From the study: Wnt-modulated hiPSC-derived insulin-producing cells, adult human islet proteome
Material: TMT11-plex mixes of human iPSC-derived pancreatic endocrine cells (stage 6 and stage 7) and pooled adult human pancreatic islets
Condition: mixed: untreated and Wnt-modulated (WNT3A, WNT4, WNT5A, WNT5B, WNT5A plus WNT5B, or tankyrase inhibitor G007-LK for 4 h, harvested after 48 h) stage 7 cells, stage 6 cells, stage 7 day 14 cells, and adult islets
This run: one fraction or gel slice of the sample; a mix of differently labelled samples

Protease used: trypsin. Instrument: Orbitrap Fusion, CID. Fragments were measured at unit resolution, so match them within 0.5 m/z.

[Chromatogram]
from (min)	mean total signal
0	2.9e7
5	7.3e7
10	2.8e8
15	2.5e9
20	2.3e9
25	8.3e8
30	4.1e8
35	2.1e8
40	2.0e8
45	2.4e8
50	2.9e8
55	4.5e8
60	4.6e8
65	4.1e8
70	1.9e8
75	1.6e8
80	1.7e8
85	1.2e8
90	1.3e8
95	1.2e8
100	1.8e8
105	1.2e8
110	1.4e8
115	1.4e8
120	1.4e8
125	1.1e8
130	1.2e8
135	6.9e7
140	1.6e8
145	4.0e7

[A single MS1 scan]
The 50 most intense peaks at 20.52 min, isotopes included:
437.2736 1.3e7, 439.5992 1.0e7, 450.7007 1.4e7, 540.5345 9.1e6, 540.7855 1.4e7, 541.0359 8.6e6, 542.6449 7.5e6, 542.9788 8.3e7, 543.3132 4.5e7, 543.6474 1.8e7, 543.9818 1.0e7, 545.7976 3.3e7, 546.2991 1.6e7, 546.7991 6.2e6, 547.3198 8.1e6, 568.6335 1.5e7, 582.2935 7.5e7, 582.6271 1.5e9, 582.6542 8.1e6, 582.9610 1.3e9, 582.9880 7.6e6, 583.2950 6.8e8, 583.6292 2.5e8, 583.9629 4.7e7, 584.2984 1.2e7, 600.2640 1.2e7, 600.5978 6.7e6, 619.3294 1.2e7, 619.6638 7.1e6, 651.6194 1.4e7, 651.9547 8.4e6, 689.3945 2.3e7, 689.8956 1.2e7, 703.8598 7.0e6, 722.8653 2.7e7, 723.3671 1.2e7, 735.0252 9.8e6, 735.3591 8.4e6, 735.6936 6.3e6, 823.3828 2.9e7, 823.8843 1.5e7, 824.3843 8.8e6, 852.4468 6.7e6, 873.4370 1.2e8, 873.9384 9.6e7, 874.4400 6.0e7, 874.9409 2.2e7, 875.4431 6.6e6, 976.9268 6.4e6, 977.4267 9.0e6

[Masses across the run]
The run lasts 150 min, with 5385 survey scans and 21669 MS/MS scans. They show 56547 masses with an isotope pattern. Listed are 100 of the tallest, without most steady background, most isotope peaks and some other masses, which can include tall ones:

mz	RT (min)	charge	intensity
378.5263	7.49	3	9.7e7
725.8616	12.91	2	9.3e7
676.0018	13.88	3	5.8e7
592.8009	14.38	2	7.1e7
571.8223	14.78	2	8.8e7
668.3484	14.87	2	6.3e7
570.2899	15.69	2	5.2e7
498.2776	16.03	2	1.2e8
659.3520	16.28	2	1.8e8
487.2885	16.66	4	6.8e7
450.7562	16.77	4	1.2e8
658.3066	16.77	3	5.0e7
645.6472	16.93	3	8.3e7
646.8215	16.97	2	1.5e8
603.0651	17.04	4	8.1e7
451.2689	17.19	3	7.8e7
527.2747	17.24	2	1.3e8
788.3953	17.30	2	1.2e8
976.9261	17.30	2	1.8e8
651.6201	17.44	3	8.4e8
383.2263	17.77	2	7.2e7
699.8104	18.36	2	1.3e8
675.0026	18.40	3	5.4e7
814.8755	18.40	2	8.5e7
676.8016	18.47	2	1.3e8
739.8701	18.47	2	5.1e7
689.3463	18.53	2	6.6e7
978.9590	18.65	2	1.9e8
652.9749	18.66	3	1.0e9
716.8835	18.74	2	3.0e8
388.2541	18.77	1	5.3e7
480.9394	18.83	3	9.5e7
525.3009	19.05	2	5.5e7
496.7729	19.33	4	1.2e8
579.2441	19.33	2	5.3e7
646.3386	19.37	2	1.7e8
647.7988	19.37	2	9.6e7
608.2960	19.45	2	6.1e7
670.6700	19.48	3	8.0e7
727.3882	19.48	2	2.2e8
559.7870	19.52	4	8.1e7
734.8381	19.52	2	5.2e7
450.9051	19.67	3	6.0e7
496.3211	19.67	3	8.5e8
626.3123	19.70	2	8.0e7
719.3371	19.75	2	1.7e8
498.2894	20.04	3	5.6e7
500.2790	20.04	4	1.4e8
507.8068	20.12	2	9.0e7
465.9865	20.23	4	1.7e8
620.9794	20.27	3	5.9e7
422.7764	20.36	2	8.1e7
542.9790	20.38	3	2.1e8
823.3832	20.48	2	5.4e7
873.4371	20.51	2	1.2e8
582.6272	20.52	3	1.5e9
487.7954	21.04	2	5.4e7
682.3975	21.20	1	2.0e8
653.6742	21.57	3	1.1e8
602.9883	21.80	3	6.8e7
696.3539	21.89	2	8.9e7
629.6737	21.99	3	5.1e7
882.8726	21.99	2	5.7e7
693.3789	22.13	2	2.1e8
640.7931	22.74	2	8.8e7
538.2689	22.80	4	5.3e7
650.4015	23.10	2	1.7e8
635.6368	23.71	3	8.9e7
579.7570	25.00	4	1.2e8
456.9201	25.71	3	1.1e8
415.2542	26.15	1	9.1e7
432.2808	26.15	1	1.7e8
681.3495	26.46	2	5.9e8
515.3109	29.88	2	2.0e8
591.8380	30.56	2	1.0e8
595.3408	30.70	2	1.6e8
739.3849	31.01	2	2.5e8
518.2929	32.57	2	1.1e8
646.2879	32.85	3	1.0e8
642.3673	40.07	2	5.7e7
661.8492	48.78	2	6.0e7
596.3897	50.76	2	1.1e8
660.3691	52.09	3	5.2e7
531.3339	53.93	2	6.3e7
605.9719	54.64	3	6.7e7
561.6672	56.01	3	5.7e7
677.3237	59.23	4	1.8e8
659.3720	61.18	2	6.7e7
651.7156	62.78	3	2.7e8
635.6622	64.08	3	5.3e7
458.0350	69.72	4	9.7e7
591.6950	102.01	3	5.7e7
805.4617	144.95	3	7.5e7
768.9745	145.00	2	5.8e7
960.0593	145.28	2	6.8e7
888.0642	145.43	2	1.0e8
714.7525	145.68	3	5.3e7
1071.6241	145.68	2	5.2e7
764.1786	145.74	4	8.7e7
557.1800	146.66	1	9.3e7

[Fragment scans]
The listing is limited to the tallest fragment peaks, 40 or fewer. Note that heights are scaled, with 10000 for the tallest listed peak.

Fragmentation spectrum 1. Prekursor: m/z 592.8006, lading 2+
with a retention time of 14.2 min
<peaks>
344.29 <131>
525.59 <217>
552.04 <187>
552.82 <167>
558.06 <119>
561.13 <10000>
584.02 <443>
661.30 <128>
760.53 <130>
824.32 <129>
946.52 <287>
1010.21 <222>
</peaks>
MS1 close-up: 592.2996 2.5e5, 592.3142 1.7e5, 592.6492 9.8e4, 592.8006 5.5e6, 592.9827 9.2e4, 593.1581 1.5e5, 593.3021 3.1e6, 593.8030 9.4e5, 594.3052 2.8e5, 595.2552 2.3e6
Matches:
  [+229.1629]-NM[+15.9949]GLYGER - 0.90
From: Aspartate aminotransferase, mitochondrial (GOT2, P00505)
Fragment assignments:
mz,ion
584.02,parent-H2O^2
1010.21,b7
661.30,b4

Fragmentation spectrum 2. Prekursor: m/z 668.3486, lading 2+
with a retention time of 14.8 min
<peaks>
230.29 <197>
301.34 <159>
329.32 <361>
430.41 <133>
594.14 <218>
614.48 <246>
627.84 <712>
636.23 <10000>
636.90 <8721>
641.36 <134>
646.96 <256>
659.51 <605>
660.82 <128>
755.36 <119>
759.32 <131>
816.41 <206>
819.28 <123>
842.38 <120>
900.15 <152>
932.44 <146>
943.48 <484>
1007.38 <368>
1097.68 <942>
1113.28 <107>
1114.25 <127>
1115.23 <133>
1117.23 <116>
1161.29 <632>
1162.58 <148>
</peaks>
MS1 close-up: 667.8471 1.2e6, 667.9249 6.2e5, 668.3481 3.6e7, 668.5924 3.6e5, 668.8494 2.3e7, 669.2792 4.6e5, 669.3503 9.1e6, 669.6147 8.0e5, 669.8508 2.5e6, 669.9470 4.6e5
Matches:
  [+229.1629]-VTM[+15.9949]QNLNDR - 0.90
From: Keratin, type I cytoskeletal 14 (KRT14, P02533) (or a close relative), a common contaminant
Fragment assignments:
mz,ion
1161.29,b8
659.51,parent-H2O^2
1007.38,y8
329.32,b1
932.44,b6

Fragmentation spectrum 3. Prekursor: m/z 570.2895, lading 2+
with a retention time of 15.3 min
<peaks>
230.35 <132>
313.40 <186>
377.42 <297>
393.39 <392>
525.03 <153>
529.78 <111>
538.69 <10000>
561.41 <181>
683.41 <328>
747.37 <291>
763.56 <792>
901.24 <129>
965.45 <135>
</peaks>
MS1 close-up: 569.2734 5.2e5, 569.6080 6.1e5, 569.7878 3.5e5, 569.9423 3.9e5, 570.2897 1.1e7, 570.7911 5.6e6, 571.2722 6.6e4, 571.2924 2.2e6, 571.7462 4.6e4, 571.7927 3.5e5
Matches:
  [+229.1629]-M[+15.9949]PSGEFAR - 0.90
From: Proliferating cell nuclear antigen (PCNA, P12004)
Fragment assignments:
mz,ion
763.56,y7
393.39,y3
377.42,b1
747.37,b5

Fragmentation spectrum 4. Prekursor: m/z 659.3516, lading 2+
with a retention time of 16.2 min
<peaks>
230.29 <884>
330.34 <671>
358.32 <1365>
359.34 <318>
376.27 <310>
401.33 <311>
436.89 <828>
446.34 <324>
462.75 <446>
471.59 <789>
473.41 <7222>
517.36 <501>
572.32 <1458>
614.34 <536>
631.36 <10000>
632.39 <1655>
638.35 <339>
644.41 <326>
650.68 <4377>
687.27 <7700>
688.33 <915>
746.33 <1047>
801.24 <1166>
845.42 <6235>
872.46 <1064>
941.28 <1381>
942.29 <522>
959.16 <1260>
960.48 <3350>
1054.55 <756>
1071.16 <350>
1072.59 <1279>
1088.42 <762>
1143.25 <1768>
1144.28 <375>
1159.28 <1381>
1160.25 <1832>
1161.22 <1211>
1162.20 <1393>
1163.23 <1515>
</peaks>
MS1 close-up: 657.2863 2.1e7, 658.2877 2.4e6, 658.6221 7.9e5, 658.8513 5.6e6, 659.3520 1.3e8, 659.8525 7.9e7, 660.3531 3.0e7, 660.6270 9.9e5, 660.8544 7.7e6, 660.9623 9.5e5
Matches:
  [+229.1629]-QDVDNASLAR - 0.99
From: Vimentin (VIM, P08670)
Fragment assignments:
mz,ion
631.36,y6
687.27,b4
473.41,b2
845.42,y8
650.68,parent-H2O^2
960.48,y9
632.39,y6+i
572.32,b3
358.32,b1
1072.59,b8
872.46,b6
746.33,y7
688.33,b4+i
1054.55,b8-H2O
330.34,a1
614.34,y6-NH3
517.36,y5
446.34,y4

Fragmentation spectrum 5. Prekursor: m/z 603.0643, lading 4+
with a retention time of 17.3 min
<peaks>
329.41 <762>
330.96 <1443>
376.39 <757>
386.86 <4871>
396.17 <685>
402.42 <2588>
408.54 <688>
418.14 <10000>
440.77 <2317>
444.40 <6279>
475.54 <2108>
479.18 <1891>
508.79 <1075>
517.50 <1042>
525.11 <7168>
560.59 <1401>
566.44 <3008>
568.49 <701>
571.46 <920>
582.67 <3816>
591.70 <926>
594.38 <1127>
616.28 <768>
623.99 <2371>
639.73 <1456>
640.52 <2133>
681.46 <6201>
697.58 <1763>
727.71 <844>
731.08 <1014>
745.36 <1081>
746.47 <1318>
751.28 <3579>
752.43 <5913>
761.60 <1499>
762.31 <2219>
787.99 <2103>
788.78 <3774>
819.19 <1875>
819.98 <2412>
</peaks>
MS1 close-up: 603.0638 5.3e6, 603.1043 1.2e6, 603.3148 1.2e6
Matches:
  [+229.1629]-RAAEDDEDDDVDTK[+229.1629]K[+229.1629] - 0.99
From: Prothymosin alpha (PTMA, P06454)
Fragment assignments:
mz,ion
418.14,y3^2
525.11,y5^2
444.40,b6^2
681.46,b10^2
386.86,b5^2
582.67,y6^2
788.78,b12^2
566.44,b8^2
623.99,b9^2
762.31,y9^2
475.54,y4^2
697.58,y8^2
639.73,y7^2
508.79,b7^2
731.08,b11^2
329.41,b4^2
376.39,y1

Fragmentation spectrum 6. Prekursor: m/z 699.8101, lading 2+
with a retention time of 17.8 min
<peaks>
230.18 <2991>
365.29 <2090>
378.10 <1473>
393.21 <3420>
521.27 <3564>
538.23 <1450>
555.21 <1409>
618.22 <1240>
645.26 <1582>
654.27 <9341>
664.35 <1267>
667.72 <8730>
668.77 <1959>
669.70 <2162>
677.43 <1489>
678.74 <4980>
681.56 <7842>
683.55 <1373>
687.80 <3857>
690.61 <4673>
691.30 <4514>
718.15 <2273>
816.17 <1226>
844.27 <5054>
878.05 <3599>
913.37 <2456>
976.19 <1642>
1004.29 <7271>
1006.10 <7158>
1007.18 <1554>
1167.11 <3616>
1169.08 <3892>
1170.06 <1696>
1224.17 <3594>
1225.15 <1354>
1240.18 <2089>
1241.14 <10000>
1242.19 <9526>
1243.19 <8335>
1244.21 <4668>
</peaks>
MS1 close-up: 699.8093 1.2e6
Matches:
  [+229.1629]-YQC[+57.0215]YC[+57.0215]YGR - 0.99
From: Fibronectin (FN1, P02751)
Fragment assignments:
mz,ion
1004.29,b5
1006.10,y7
844.27,b4
690.61,parent-H2O^2
1167.11,b6
878.05,y6
1224.17,b7
521.27,b2
393.21,b1
718.15,y5
365.29,a1
1007.18,y7+i
378.10,y3-NH3
538.23,y4-NH3
555.21,y4
1225.15,b7+i
664.35,b3-NH3
816.17,a4

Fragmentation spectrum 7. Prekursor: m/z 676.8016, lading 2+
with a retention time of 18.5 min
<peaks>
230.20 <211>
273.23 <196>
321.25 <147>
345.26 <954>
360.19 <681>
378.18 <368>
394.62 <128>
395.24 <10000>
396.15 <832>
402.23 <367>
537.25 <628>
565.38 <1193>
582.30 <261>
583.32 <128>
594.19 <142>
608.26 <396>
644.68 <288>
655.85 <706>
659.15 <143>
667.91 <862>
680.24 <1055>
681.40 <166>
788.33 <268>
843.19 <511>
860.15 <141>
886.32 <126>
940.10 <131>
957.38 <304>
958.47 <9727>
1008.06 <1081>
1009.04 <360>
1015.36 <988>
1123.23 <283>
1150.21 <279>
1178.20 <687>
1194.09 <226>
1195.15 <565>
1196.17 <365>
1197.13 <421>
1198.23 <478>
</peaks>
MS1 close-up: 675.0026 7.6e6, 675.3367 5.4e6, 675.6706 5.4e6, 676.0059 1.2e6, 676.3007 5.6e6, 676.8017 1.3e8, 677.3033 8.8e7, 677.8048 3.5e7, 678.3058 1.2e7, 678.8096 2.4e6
Matches:
  [+229.1629]-DGYDYDGYR - 0.99
From: Serine/arginine-rich splicing factor 1 (SRSF1, Q07955)
Fragment assignments:
mz,ion
395.24,y3
958.47,b6
565.38,b3
1008.06,y8
680.24,b4
1015.36,b7
345.26,b1
667.91,parent-H2O^2
396.15,y3+i
537.25,a3
843.19,b5
378.18,y3-NH3
402.23,b2
1009.04,y8+i
788.33,y6
681.40,b4+i

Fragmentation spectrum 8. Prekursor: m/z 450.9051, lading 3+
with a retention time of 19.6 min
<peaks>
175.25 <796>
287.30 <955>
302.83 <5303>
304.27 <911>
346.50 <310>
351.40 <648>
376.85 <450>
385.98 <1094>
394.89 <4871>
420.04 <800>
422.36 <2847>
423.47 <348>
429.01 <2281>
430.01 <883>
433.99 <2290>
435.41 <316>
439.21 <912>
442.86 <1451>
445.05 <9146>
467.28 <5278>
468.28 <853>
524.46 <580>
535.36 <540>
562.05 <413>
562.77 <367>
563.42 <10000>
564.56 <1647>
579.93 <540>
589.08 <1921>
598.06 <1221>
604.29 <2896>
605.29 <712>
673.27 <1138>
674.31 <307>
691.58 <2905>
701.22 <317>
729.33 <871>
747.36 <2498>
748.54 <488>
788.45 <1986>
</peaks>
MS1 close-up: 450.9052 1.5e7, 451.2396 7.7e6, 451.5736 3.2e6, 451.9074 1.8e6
Matches:
  [+229.1629]-GYLPSHYER - 0.99
From: Pre-mRNA-processing-splicing factor 8 (PRPF8, Q6P2Q9)
Fragment assignments:
mz,ion
563.42,b3
445.05,parent-H2O^3
302.83,y4^2
467.28,y3
394.89,y6^2
604.29,y4
422.36,a2
747.36,b5
433.99,b6-H2O^2
788.45,y6
589.08,b8^2
564.56,b3+i
442.86,b6^2
385.98,y6-H2O^2
287.30,b1
304.27,y2
468.28,y3+i
175.25,y1
605.29,y4+i
535.36,a3
579.93,b8-H2O^2
748.54,b5+i
346.50,y5^2

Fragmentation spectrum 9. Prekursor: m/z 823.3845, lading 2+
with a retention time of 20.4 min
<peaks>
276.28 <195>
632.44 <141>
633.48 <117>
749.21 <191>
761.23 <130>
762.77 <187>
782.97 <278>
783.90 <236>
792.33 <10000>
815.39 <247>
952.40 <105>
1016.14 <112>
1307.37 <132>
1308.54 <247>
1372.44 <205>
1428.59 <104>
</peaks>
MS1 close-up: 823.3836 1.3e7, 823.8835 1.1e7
Matches:
  [+229.1629]-SM[+15.9949]YEEEINETR - 0.90
From: Lamin-B1 (LMNB1, P20700)
Fragment assignments:
mz,ion
276.28,y2

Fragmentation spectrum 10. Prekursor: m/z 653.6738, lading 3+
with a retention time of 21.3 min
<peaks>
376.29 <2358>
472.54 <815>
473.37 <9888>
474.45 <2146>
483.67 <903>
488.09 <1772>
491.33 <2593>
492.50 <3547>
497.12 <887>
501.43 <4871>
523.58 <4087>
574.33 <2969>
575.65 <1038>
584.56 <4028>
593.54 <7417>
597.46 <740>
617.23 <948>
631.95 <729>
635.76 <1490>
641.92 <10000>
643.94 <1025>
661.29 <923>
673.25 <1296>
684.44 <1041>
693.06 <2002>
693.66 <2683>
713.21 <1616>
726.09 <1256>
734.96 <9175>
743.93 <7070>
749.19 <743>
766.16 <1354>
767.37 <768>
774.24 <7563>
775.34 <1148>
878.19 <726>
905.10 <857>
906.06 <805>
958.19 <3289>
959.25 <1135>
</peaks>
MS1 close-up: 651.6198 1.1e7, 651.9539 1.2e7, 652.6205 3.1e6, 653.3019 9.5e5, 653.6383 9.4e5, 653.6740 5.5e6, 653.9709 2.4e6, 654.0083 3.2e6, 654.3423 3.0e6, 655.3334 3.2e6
Matches:
  [+229.1629]-AEDGATPSPSNETPK[+229.1629] - 0.90
From: Myristoylated alanine-rich C-kinase substrate (MARCKS, P29966)
Fragment assignments:
mz,ion
473.37,y2
734.96,b13-H2O^2
774.24,b6
593.54,y9^2
743.93,b13^2
501.43,y7^2
574.33,y3
693.66,b12^2
376.29,y1
474.45,y2+i
673.25,b5
775.34,b6+i
684.44,b12-H2O^2
643.94,y10^2

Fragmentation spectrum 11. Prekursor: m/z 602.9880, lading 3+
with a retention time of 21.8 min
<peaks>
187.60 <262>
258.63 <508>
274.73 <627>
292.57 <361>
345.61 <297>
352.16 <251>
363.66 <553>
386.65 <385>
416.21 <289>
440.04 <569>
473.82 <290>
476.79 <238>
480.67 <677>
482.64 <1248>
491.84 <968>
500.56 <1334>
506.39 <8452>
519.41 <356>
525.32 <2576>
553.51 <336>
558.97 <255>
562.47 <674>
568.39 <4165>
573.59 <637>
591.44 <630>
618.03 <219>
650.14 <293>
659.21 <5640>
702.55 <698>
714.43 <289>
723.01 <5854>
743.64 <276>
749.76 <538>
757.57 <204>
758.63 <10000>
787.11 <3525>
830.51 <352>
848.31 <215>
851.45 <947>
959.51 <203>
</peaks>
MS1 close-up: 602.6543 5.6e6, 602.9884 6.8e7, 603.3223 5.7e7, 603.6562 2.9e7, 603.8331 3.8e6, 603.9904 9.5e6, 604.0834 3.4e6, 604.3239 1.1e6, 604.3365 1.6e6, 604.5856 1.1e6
Matches:
  [+229.1629]-ETIEQEK[+229.1629]QAGES - 0.99
From: Thymosin beta-4 (TMSB4X, P62328)
Fragment assignments:
mz,ion
758.63,b9^2
723.01,b8^2
659.21,b7^2
787.11,b10^2
851.45,b11^2
702.55,b4
573.59,b3
553.51,y8^2
618.03,y9^2
959.51,b6

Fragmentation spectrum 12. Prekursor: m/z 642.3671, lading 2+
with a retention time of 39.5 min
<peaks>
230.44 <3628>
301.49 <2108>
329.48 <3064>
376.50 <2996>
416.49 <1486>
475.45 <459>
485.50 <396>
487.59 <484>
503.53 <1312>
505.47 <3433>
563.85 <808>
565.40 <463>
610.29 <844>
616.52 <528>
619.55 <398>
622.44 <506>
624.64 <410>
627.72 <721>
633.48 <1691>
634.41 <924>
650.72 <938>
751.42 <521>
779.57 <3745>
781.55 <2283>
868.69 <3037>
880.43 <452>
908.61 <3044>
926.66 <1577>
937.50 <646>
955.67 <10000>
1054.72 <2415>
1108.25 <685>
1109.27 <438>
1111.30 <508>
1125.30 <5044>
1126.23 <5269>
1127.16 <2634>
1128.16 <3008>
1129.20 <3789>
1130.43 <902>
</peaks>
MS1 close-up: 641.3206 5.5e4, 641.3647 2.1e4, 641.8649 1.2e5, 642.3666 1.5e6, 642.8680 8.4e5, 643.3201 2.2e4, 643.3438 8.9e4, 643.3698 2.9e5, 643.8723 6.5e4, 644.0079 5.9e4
Matches:
  [+229.1629]-VSSFEEK[+229.1629] - 0.99
From: Malate dehydrogenase, mitochondrial (MDH2, P40926)
Fragment assignments:
mz,ion
955.67,y6
779.57,b5
505.47,y2
329.48,b1
908.61,b6
868.69,y5
376.50,y1
781.55,y4
301.49,a1
633.48,parent-H2O^2
416.49,b2
503.53,b3
650.72,b4
616.52,y3-H2O
487.59,y2-H2O
475.45,a3
485.50,b3-H2O

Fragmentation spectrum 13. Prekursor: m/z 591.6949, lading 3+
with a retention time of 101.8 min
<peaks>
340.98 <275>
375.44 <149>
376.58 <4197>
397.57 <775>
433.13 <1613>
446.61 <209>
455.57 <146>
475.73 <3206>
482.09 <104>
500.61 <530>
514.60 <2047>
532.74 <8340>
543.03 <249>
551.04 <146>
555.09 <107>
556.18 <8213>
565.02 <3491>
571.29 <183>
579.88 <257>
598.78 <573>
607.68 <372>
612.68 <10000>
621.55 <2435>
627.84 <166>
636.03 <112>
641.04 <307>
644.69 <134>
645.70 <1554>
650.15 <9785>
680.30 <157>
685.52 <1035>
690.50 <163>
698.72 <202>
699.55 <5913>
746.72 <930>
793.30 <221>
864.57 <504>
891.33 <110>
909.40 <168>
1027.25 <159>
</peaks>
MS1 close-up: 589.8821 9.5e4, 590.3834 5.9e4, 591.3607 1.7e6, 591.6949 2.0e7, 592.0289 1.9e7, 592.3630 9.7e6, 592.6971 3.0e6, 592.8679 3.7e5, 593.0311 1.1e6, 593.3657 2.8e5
Matches:
  [+229.1629]-EHALLAYTLGVK[+229.1629] - 0.99
From: Elongation factor 1-alpha 1 (EEF1A1, P68104) (or a close relative)
Fragment assignments:
mz,ion
612.68,b9-H2O^2
650.15,b10^2
532.74,y3
556.18,b8-H2O^2
699.55,b11^2
376.58,y1
565.02,b8^2
475.73,y2
621.55,b9^2
514.60,b7^2 or y3-H2O
433.13,b6^2
645.70,y4
746.72,y5
397.57,b5^2
864.57,b6
641.04,b10-H2O^2
340.98,b4^2
446.61,y6-H2O^2

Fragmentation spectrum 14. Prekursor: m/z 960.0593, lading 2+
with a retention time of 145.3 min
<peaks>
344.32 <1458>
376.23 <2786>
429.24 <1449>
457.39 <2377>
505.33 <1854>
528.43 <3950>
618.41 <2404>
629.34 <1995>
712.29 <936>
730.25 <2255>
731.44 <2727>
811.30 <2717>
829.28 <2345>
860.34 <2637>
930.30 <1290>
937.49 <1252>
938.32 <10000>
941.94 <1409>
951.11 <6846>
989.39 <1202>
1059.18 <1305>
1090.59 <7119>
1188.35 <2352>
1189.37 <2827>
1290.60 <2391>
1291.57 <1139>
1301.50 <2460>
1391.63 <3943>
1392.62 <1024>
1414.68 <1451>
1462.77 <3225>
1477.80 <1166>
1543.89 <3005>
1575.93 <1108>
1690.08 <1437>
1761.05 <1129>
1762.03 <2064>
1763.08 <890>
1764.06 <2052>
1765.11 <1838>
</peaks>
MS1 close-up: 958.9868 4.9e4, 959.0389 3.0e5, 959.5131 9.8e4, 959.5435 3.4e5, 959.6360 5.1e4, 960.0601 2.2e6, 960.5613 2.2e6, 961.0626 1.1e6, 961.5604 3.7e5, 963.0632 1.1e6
Matches:
  [+229.1629]-NLATTVTEEILEK[+229.1629] - 0.99
From: Heterogeneous nuclear ribonucleoprotein R (HNRNPR, O43390)
Fragment assignments:
mz,ion
1090.59,y7
951.11,parent-H2O^2
528.43,b3
1391.63,y10
1462.77,y11
1543.89,b12
376.23,y1
731.44,y4
811.30,b6-H2O
860.34,y5
1301.50,b10
618.41,y3
1290.60,y9
457.39,b2
1188.35,b9
829.28,b6
730.25,b5
629.34,b4
505.33,y2
344.32,b1
1414.68,b11
429.24,a2
930.30,b7
989.39,y6
1291.57,y9+i
1575.93,y12
1392.62,y10+i
712.29,b5-H2O

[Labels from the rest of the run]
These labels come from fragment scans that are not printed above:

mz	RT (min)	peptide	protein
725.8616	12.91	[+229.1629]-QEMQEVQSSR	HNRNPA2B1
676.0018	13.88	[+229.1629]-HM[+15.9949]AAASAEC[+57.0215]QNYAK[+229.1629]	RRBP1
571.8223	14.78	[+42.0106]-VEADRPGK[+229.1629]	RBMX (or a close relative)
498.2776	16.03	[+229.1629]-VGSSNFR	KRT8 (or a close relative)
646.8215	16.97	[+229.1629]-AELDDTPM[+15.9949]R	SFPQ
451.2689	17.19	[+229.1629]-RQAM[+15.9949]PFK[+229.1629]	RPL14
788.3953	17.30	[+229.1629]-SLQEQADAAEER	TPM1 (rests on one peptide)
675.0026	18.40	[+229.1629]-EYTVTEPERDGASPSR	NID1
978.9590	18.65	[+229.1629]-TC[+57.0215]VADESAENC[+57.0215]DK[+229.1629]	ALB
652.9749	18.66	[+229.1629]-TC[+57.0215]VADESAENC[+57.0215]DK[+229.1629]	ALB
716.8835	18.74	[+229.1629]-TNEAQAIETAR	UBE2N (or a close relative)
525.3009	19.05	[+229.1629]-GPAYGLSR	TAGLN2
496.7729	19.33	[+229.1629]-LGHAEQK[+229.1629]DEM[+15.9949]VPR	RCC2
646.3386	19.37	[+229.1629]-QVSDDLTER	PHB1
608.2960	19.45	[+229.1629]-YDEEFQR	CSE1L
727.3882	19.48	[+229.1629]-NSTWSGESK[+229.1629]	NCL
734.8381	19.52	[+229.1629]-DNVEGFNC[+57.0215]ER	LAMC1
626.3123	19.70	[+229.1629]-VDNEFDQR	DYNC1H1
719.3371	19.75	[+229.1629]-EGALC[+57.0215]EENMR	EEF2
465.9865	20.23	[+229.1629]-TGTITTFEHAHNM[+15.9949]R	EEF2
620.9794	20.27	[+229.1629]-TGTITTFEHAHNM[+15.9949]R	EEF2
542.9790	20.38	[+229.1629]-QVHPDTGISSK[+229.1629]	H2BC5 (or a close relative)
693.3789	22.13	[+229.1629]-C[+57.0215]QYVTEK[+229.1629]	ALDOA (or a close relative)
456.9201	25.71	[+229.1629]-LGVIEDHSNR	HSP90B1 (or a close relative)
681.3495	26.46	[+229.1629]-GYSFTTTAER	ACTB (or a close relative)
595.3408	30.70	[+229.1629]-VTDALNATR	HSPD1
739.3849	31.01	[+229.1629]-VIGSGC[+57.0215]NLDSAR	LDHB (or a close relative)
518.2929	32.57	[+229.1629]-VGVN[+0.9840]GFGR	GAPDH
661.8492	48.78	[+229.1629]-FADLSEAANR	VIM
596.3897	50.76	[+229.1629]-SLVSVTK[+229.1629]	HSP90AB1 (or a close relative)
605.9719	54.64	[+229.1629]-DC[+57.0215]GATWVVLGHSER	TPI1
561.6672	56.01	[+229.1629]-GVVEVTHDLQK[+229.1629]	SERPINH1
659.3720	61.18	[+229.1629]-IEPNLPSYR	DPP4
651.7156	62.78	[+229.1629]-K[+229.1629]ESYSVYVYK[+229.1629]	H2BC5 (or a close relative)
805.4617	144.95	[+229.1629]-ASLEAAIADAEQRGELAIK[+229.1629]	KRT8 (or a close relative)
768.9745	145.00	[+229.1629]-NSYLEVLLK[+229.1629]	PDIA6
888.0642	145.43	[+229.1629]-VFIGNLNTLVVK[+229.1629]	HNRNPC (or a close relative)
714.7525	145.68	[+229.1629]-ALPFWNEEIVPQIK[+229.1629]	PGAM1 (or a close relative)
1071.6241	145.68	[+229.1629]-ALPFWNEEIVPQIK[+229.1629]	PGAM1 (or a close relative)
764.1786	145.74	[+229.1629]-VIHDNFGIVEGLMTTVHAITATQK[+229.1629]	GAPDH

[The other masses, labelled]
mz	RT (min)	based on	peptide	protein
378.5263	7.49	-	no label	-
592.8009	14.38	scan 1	[+229.1629]-NM[+15.9949]GLYGER	GOT2
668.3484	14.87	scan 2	[+229.1629]-VTM[+15.9949]QNLNDR	KRT14 (or a close relative), a contaminant
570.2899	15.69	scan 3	[+229.1629]-M[+15.9949]PSGEFAR	PCNA
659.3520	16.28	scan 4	[+229.1629]-QDVDNASLAR	VIM
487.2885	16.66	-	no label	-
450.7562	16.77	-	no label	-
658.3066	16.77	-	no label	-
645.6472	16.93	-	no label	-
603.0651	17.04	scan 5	[+229.1629]-RAAEDDEDDDVDTK[+229.1629]K[+229.1629]	PTMA
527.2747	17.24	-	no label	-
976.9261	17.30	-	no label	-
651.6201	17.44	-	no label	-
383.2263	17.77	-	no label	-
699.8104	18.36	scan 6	[+229.1629]-YQC[+57.0215]YC[+57.0215]YGR	FN1
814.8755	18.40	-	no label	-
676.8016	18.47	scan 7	[+229.1629]-DGYDYDGYR	SRSF1
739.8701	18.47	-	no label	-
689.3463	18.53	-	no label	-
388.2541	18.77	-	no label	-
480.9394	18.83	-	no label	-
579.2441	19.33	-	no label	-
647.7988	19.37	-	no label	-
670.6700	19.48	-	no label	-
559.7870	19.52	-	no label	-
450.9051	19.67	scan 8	[+229.1629]-GYLPSHYER	PRPF8
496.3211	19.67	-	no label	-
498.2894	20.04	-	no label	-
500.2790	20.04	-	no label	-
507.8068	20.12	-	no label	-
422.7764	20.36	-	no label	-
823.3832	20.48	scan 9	[+229.1629]-SM[+15.9949]YEEEINETR	LMNB1
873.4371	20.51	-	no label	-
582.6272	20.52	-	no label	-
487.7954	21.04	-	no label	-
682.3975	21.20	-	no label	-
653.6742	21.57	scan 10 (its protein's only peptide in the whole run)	[+229.1629]-AEDGATPSPSNETPK[+229.1629]	MARCKS (rests on one peptide)
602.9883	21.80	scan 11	[+229.1629]-ETIEQEK[+229.1629]QAGES	TMSB4X
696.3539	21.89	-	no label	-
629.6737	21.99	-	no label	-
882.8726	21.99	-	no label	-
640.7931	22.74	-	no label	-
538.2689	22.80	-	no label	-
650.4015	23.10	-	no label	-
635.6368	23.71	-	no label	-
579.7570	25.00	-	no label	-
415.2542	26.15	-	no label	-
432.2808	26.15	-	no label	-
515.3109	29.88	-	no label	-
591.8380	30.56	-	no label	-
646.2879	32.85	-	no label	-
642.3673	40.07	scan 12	[+229.1629]-VSSFEEK[+229.1629]	MDH2
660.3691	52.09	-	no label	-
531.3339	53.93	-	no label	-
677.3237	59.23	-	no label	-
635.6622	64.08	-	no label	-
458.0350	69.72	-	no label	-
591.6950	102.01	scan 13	[+229.1629]-EHALLAYTLGVK[+229.1629]	EEF1A1 (or a close relative)
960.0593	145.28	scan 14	[+229.1629]-NLATTVTEEILEK[+229.1629]	HNRNPR
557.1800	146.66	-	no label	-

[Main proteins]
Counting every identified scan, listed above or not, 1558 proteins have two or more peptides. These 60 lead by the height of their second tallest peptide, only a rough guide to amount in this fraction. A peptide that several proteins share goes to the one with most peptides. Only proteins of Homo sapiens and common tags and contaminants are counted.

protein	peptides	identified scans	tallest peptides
Histone H2B type 1-D (H2BC5, P58876) (or a close relative)	3	6	2.7e8 2.1e8 3.4e5
Elongation factor 2 (EEF2, P13639)	9	15	1.7e8 1.7e8 1.1e7
Glyceraldehyde-3-phosphate dehydrogenase (GAPDH, P04406)	8	28	1.4e8 1.1e8 8.7e7
Endoplasmin (HSP90B1, P14625)	9	9	1.6e8 1.1e8 1.9e6
Albumin (ALB, P02768)	28	45	1.9e8 9.9e7 2.2e7
Nucleolin (NCL, P19338)	8	11	2.2e8 8.3e7 5.7e6
Keratin, type II cytoskeletal 8 (KRT8, P05787)	12	16	1.2e8 7.5e7 3.1e7
Vimentin (VIM, P08670)	18	21	1.8e8 6.0e7 1.8e7
Prohibitin 1 (PHB1, P35232)	6	6	1.7e8 5.7e7 8.5e6
Albumin (ALB, P02769, Bos taurus), a common contaminant	20	42	2.4e8 5.3e7 1.5e7
Heat shock protein HSP 90-beta (HSP90AB1, P08238)	19	31	1.1e8 5.0e7 3.1e7
Pro-glucagon (GCG, P01275)	4	6	6.0e7 4.5e7 4.7e5
Splicing factor, proline- and glutamine-rich (SFPQ, P23246)	8	13	1.5e8 4.3e7 7.9e6
Aspartate aminotransferase, mitochondrial (GOT2, P00505)	4	5	7.1e7 3.8e7 1.2e6
T-complex protein 1 subunit eta (CCT7, Q99832)	2	7	3.7e7 3.6e7
Keratin, type I cytoskeletal 19 (KRT19, P08727)	15	18	4.6e7 3.5e7 1.9e7
Actin, cytoplasmic 1 (ACTB, P60709)	12	55	5.9e8 3.2e7 7.7e6
Heterogeneous nuclear ribonucleoproteins A2/B1 (HNRNPA2B1, P22626)	9	17	9.3e7 3.2e7 2.0e7
L-lactate dehydrogenase B chain (LDHB, P07195)	6	15	2.5e8 3.2e7 9.4e6
Fibronectin (FN1, P02751)	9	11	1.3e8 3.1e7 3.1e6
Myosin-10 (MYH10, P35580)	17	19	4.3e7 2.7e7 8.6e6
Small ribosomal subunit protein uS17 (RPS11, P62280)	2	3	2.7e7 2.6e7
Large ribosomal subunit protein uL15 (RPL27A, P46776)	2	2	2.1e7 2.1e7
Protein RCC2 (RCC2, Q9P258)	3	5	1.2e8 2.0e7 7.0e6
Histone H1.10 (H1-10, Q92522)	2	2	4.4e7 2.0e7
Histone H1.4 (H1-4, P10412)	5	8	2.3e7 1.9e7 3.7e6
Splicing factor 3A subunit 2 (SF3A2, Q15428)	2	2	2.9e7 1.9e7
Cytoplasmic dynein 1 heavy chain 1 (DYNC1H1, Q14204)	25	32	8.0e7 1.8e7 1.6e7
Ribosome-binding protein 1 (RRBP1, Q9P2E9)	12	15	5.8e7 1.5e7 8.0e6
Protein disulfide-isomerase A3 (PDIA3, P30101)	6	7	4.5e7 1.5e7 6.5e6
T-complex protein 1 subunit delta (CCT4, P50991)	5	5	1.5e7 1.5e7 8.4e6
Carboxypeptidase A1 (CPA1, P15085)	5	12	3.5e7 1.4e7 6.4e5
Serine/arginine-rich splicing factor 7 (SRSF7, Q16629)	4	6	2.1e7 1.4e7 4.9e6
Interleukin enhancer-binding factor 3 (ILF3, Q12906)	9	17	1.6e7 1.3e7 8.5e6
Eukaryotic initiation factor 4A-III (EIF4A3, P38919)	3	4	2.2e7 1.3e7 1.2e7
Moesin (MSN, P26038)	3	3	2.6e7 1.3e7 4.0e6
Heat shock cognate 71 kDa protein (HSPA8, P11142)	10	12	1.6e7 1.2e7 1.0e7
Keratin, type I cytoskeletal 18 (KRT18, P05783)	9	11	3.4e7 1.2e7 2.6e6
Heterogeneous nuclear ribonucleoprotein H (HNRNPH1, P31943)	4	9	3.7e7 1.2e7 4.5e5
Triosephosphate isomerase (TPI1, P60174)	3	5	6.7e7 1.2e7 1.8e6
Small ribosomal subunit protein uS5 (RPS2, P15880)	2	2	1.7e7 1.2e7
DNA-dependent protein kinase catalytic subunit (PRKDC, P78527)	23	27	2.9e7 1.1e7 1.1e7
Phosphoglycerate mutase 1 (PGAM1, P18669)	5	20	5.2e7 1.1e7 7.6e6
Protein disulfide-isomerase A4 (PDIA4, P13667)	8	10	1.9e7 1.1e7 7.5e6
Small ribosomal subunit protein uS4 (RPS9, P46781)	8	8	2.1e7 1.1e7 5.3e6
Alpha-actinin-4 (ACTN4, O43707)	6	8	1.5e7 1.1e7 6.3e6
Epiplakin (EPPK1, P58107)	4	6	3.0e7 1.1e7 8.3e5
Serine hydroxymethyltransferase, mitochondrial (SHMT2, P34897)	2	2	2.1e7 1.1e7
Ubiquitin-ribosomal protein eL40 fusion protein (UBA52, P62987) (or a close relative)	4	9	2.1e7 1.0e7 4.7e5
Laminin subunit gamma-1 (LAMC1, P11047)	8	8	5.2e7 1.0e7 9.9e6
Protein disulfide-isomerase A6 (PDIA6, Q15084)	5	6	5.8e7 1.0e7 2.9e6
Nidogen-1 (NID1, P14543)	3	3	5.4e7 1.0e7 1.8e4
Transaldolase (TALDO1, P37837)	2	3	1.2e7 9.9e6
Trifunctional enzyme subunit beta, mitochondrial (HADHB, P55084)	4	9	2.9e7 9.8e6 1.0e6
Vinculin (VCL, P18206)	4	6	1.2e7 9.6e6 1.3e6
Superoxide dismutase [Mn], mitochondrial (SOD2, P04179)	2	2	1.1e7 9.6e6
Ezrin (EZR, P15311)	9	9	3.4e7 9.3e6 4.3e6
Collagen alpha-1(II) chain (COL2A1, P02458)	7	8	1.4e7 9.2e6 4.1e6
Myosin-9 (MYH9, P35579)	24	32	1.2e7 9.1e6 8.3e6
Fructose-bisphosphate aldolase A (ALDOA, P04075)	6	6	2.1e8 9.0e6 1.5e6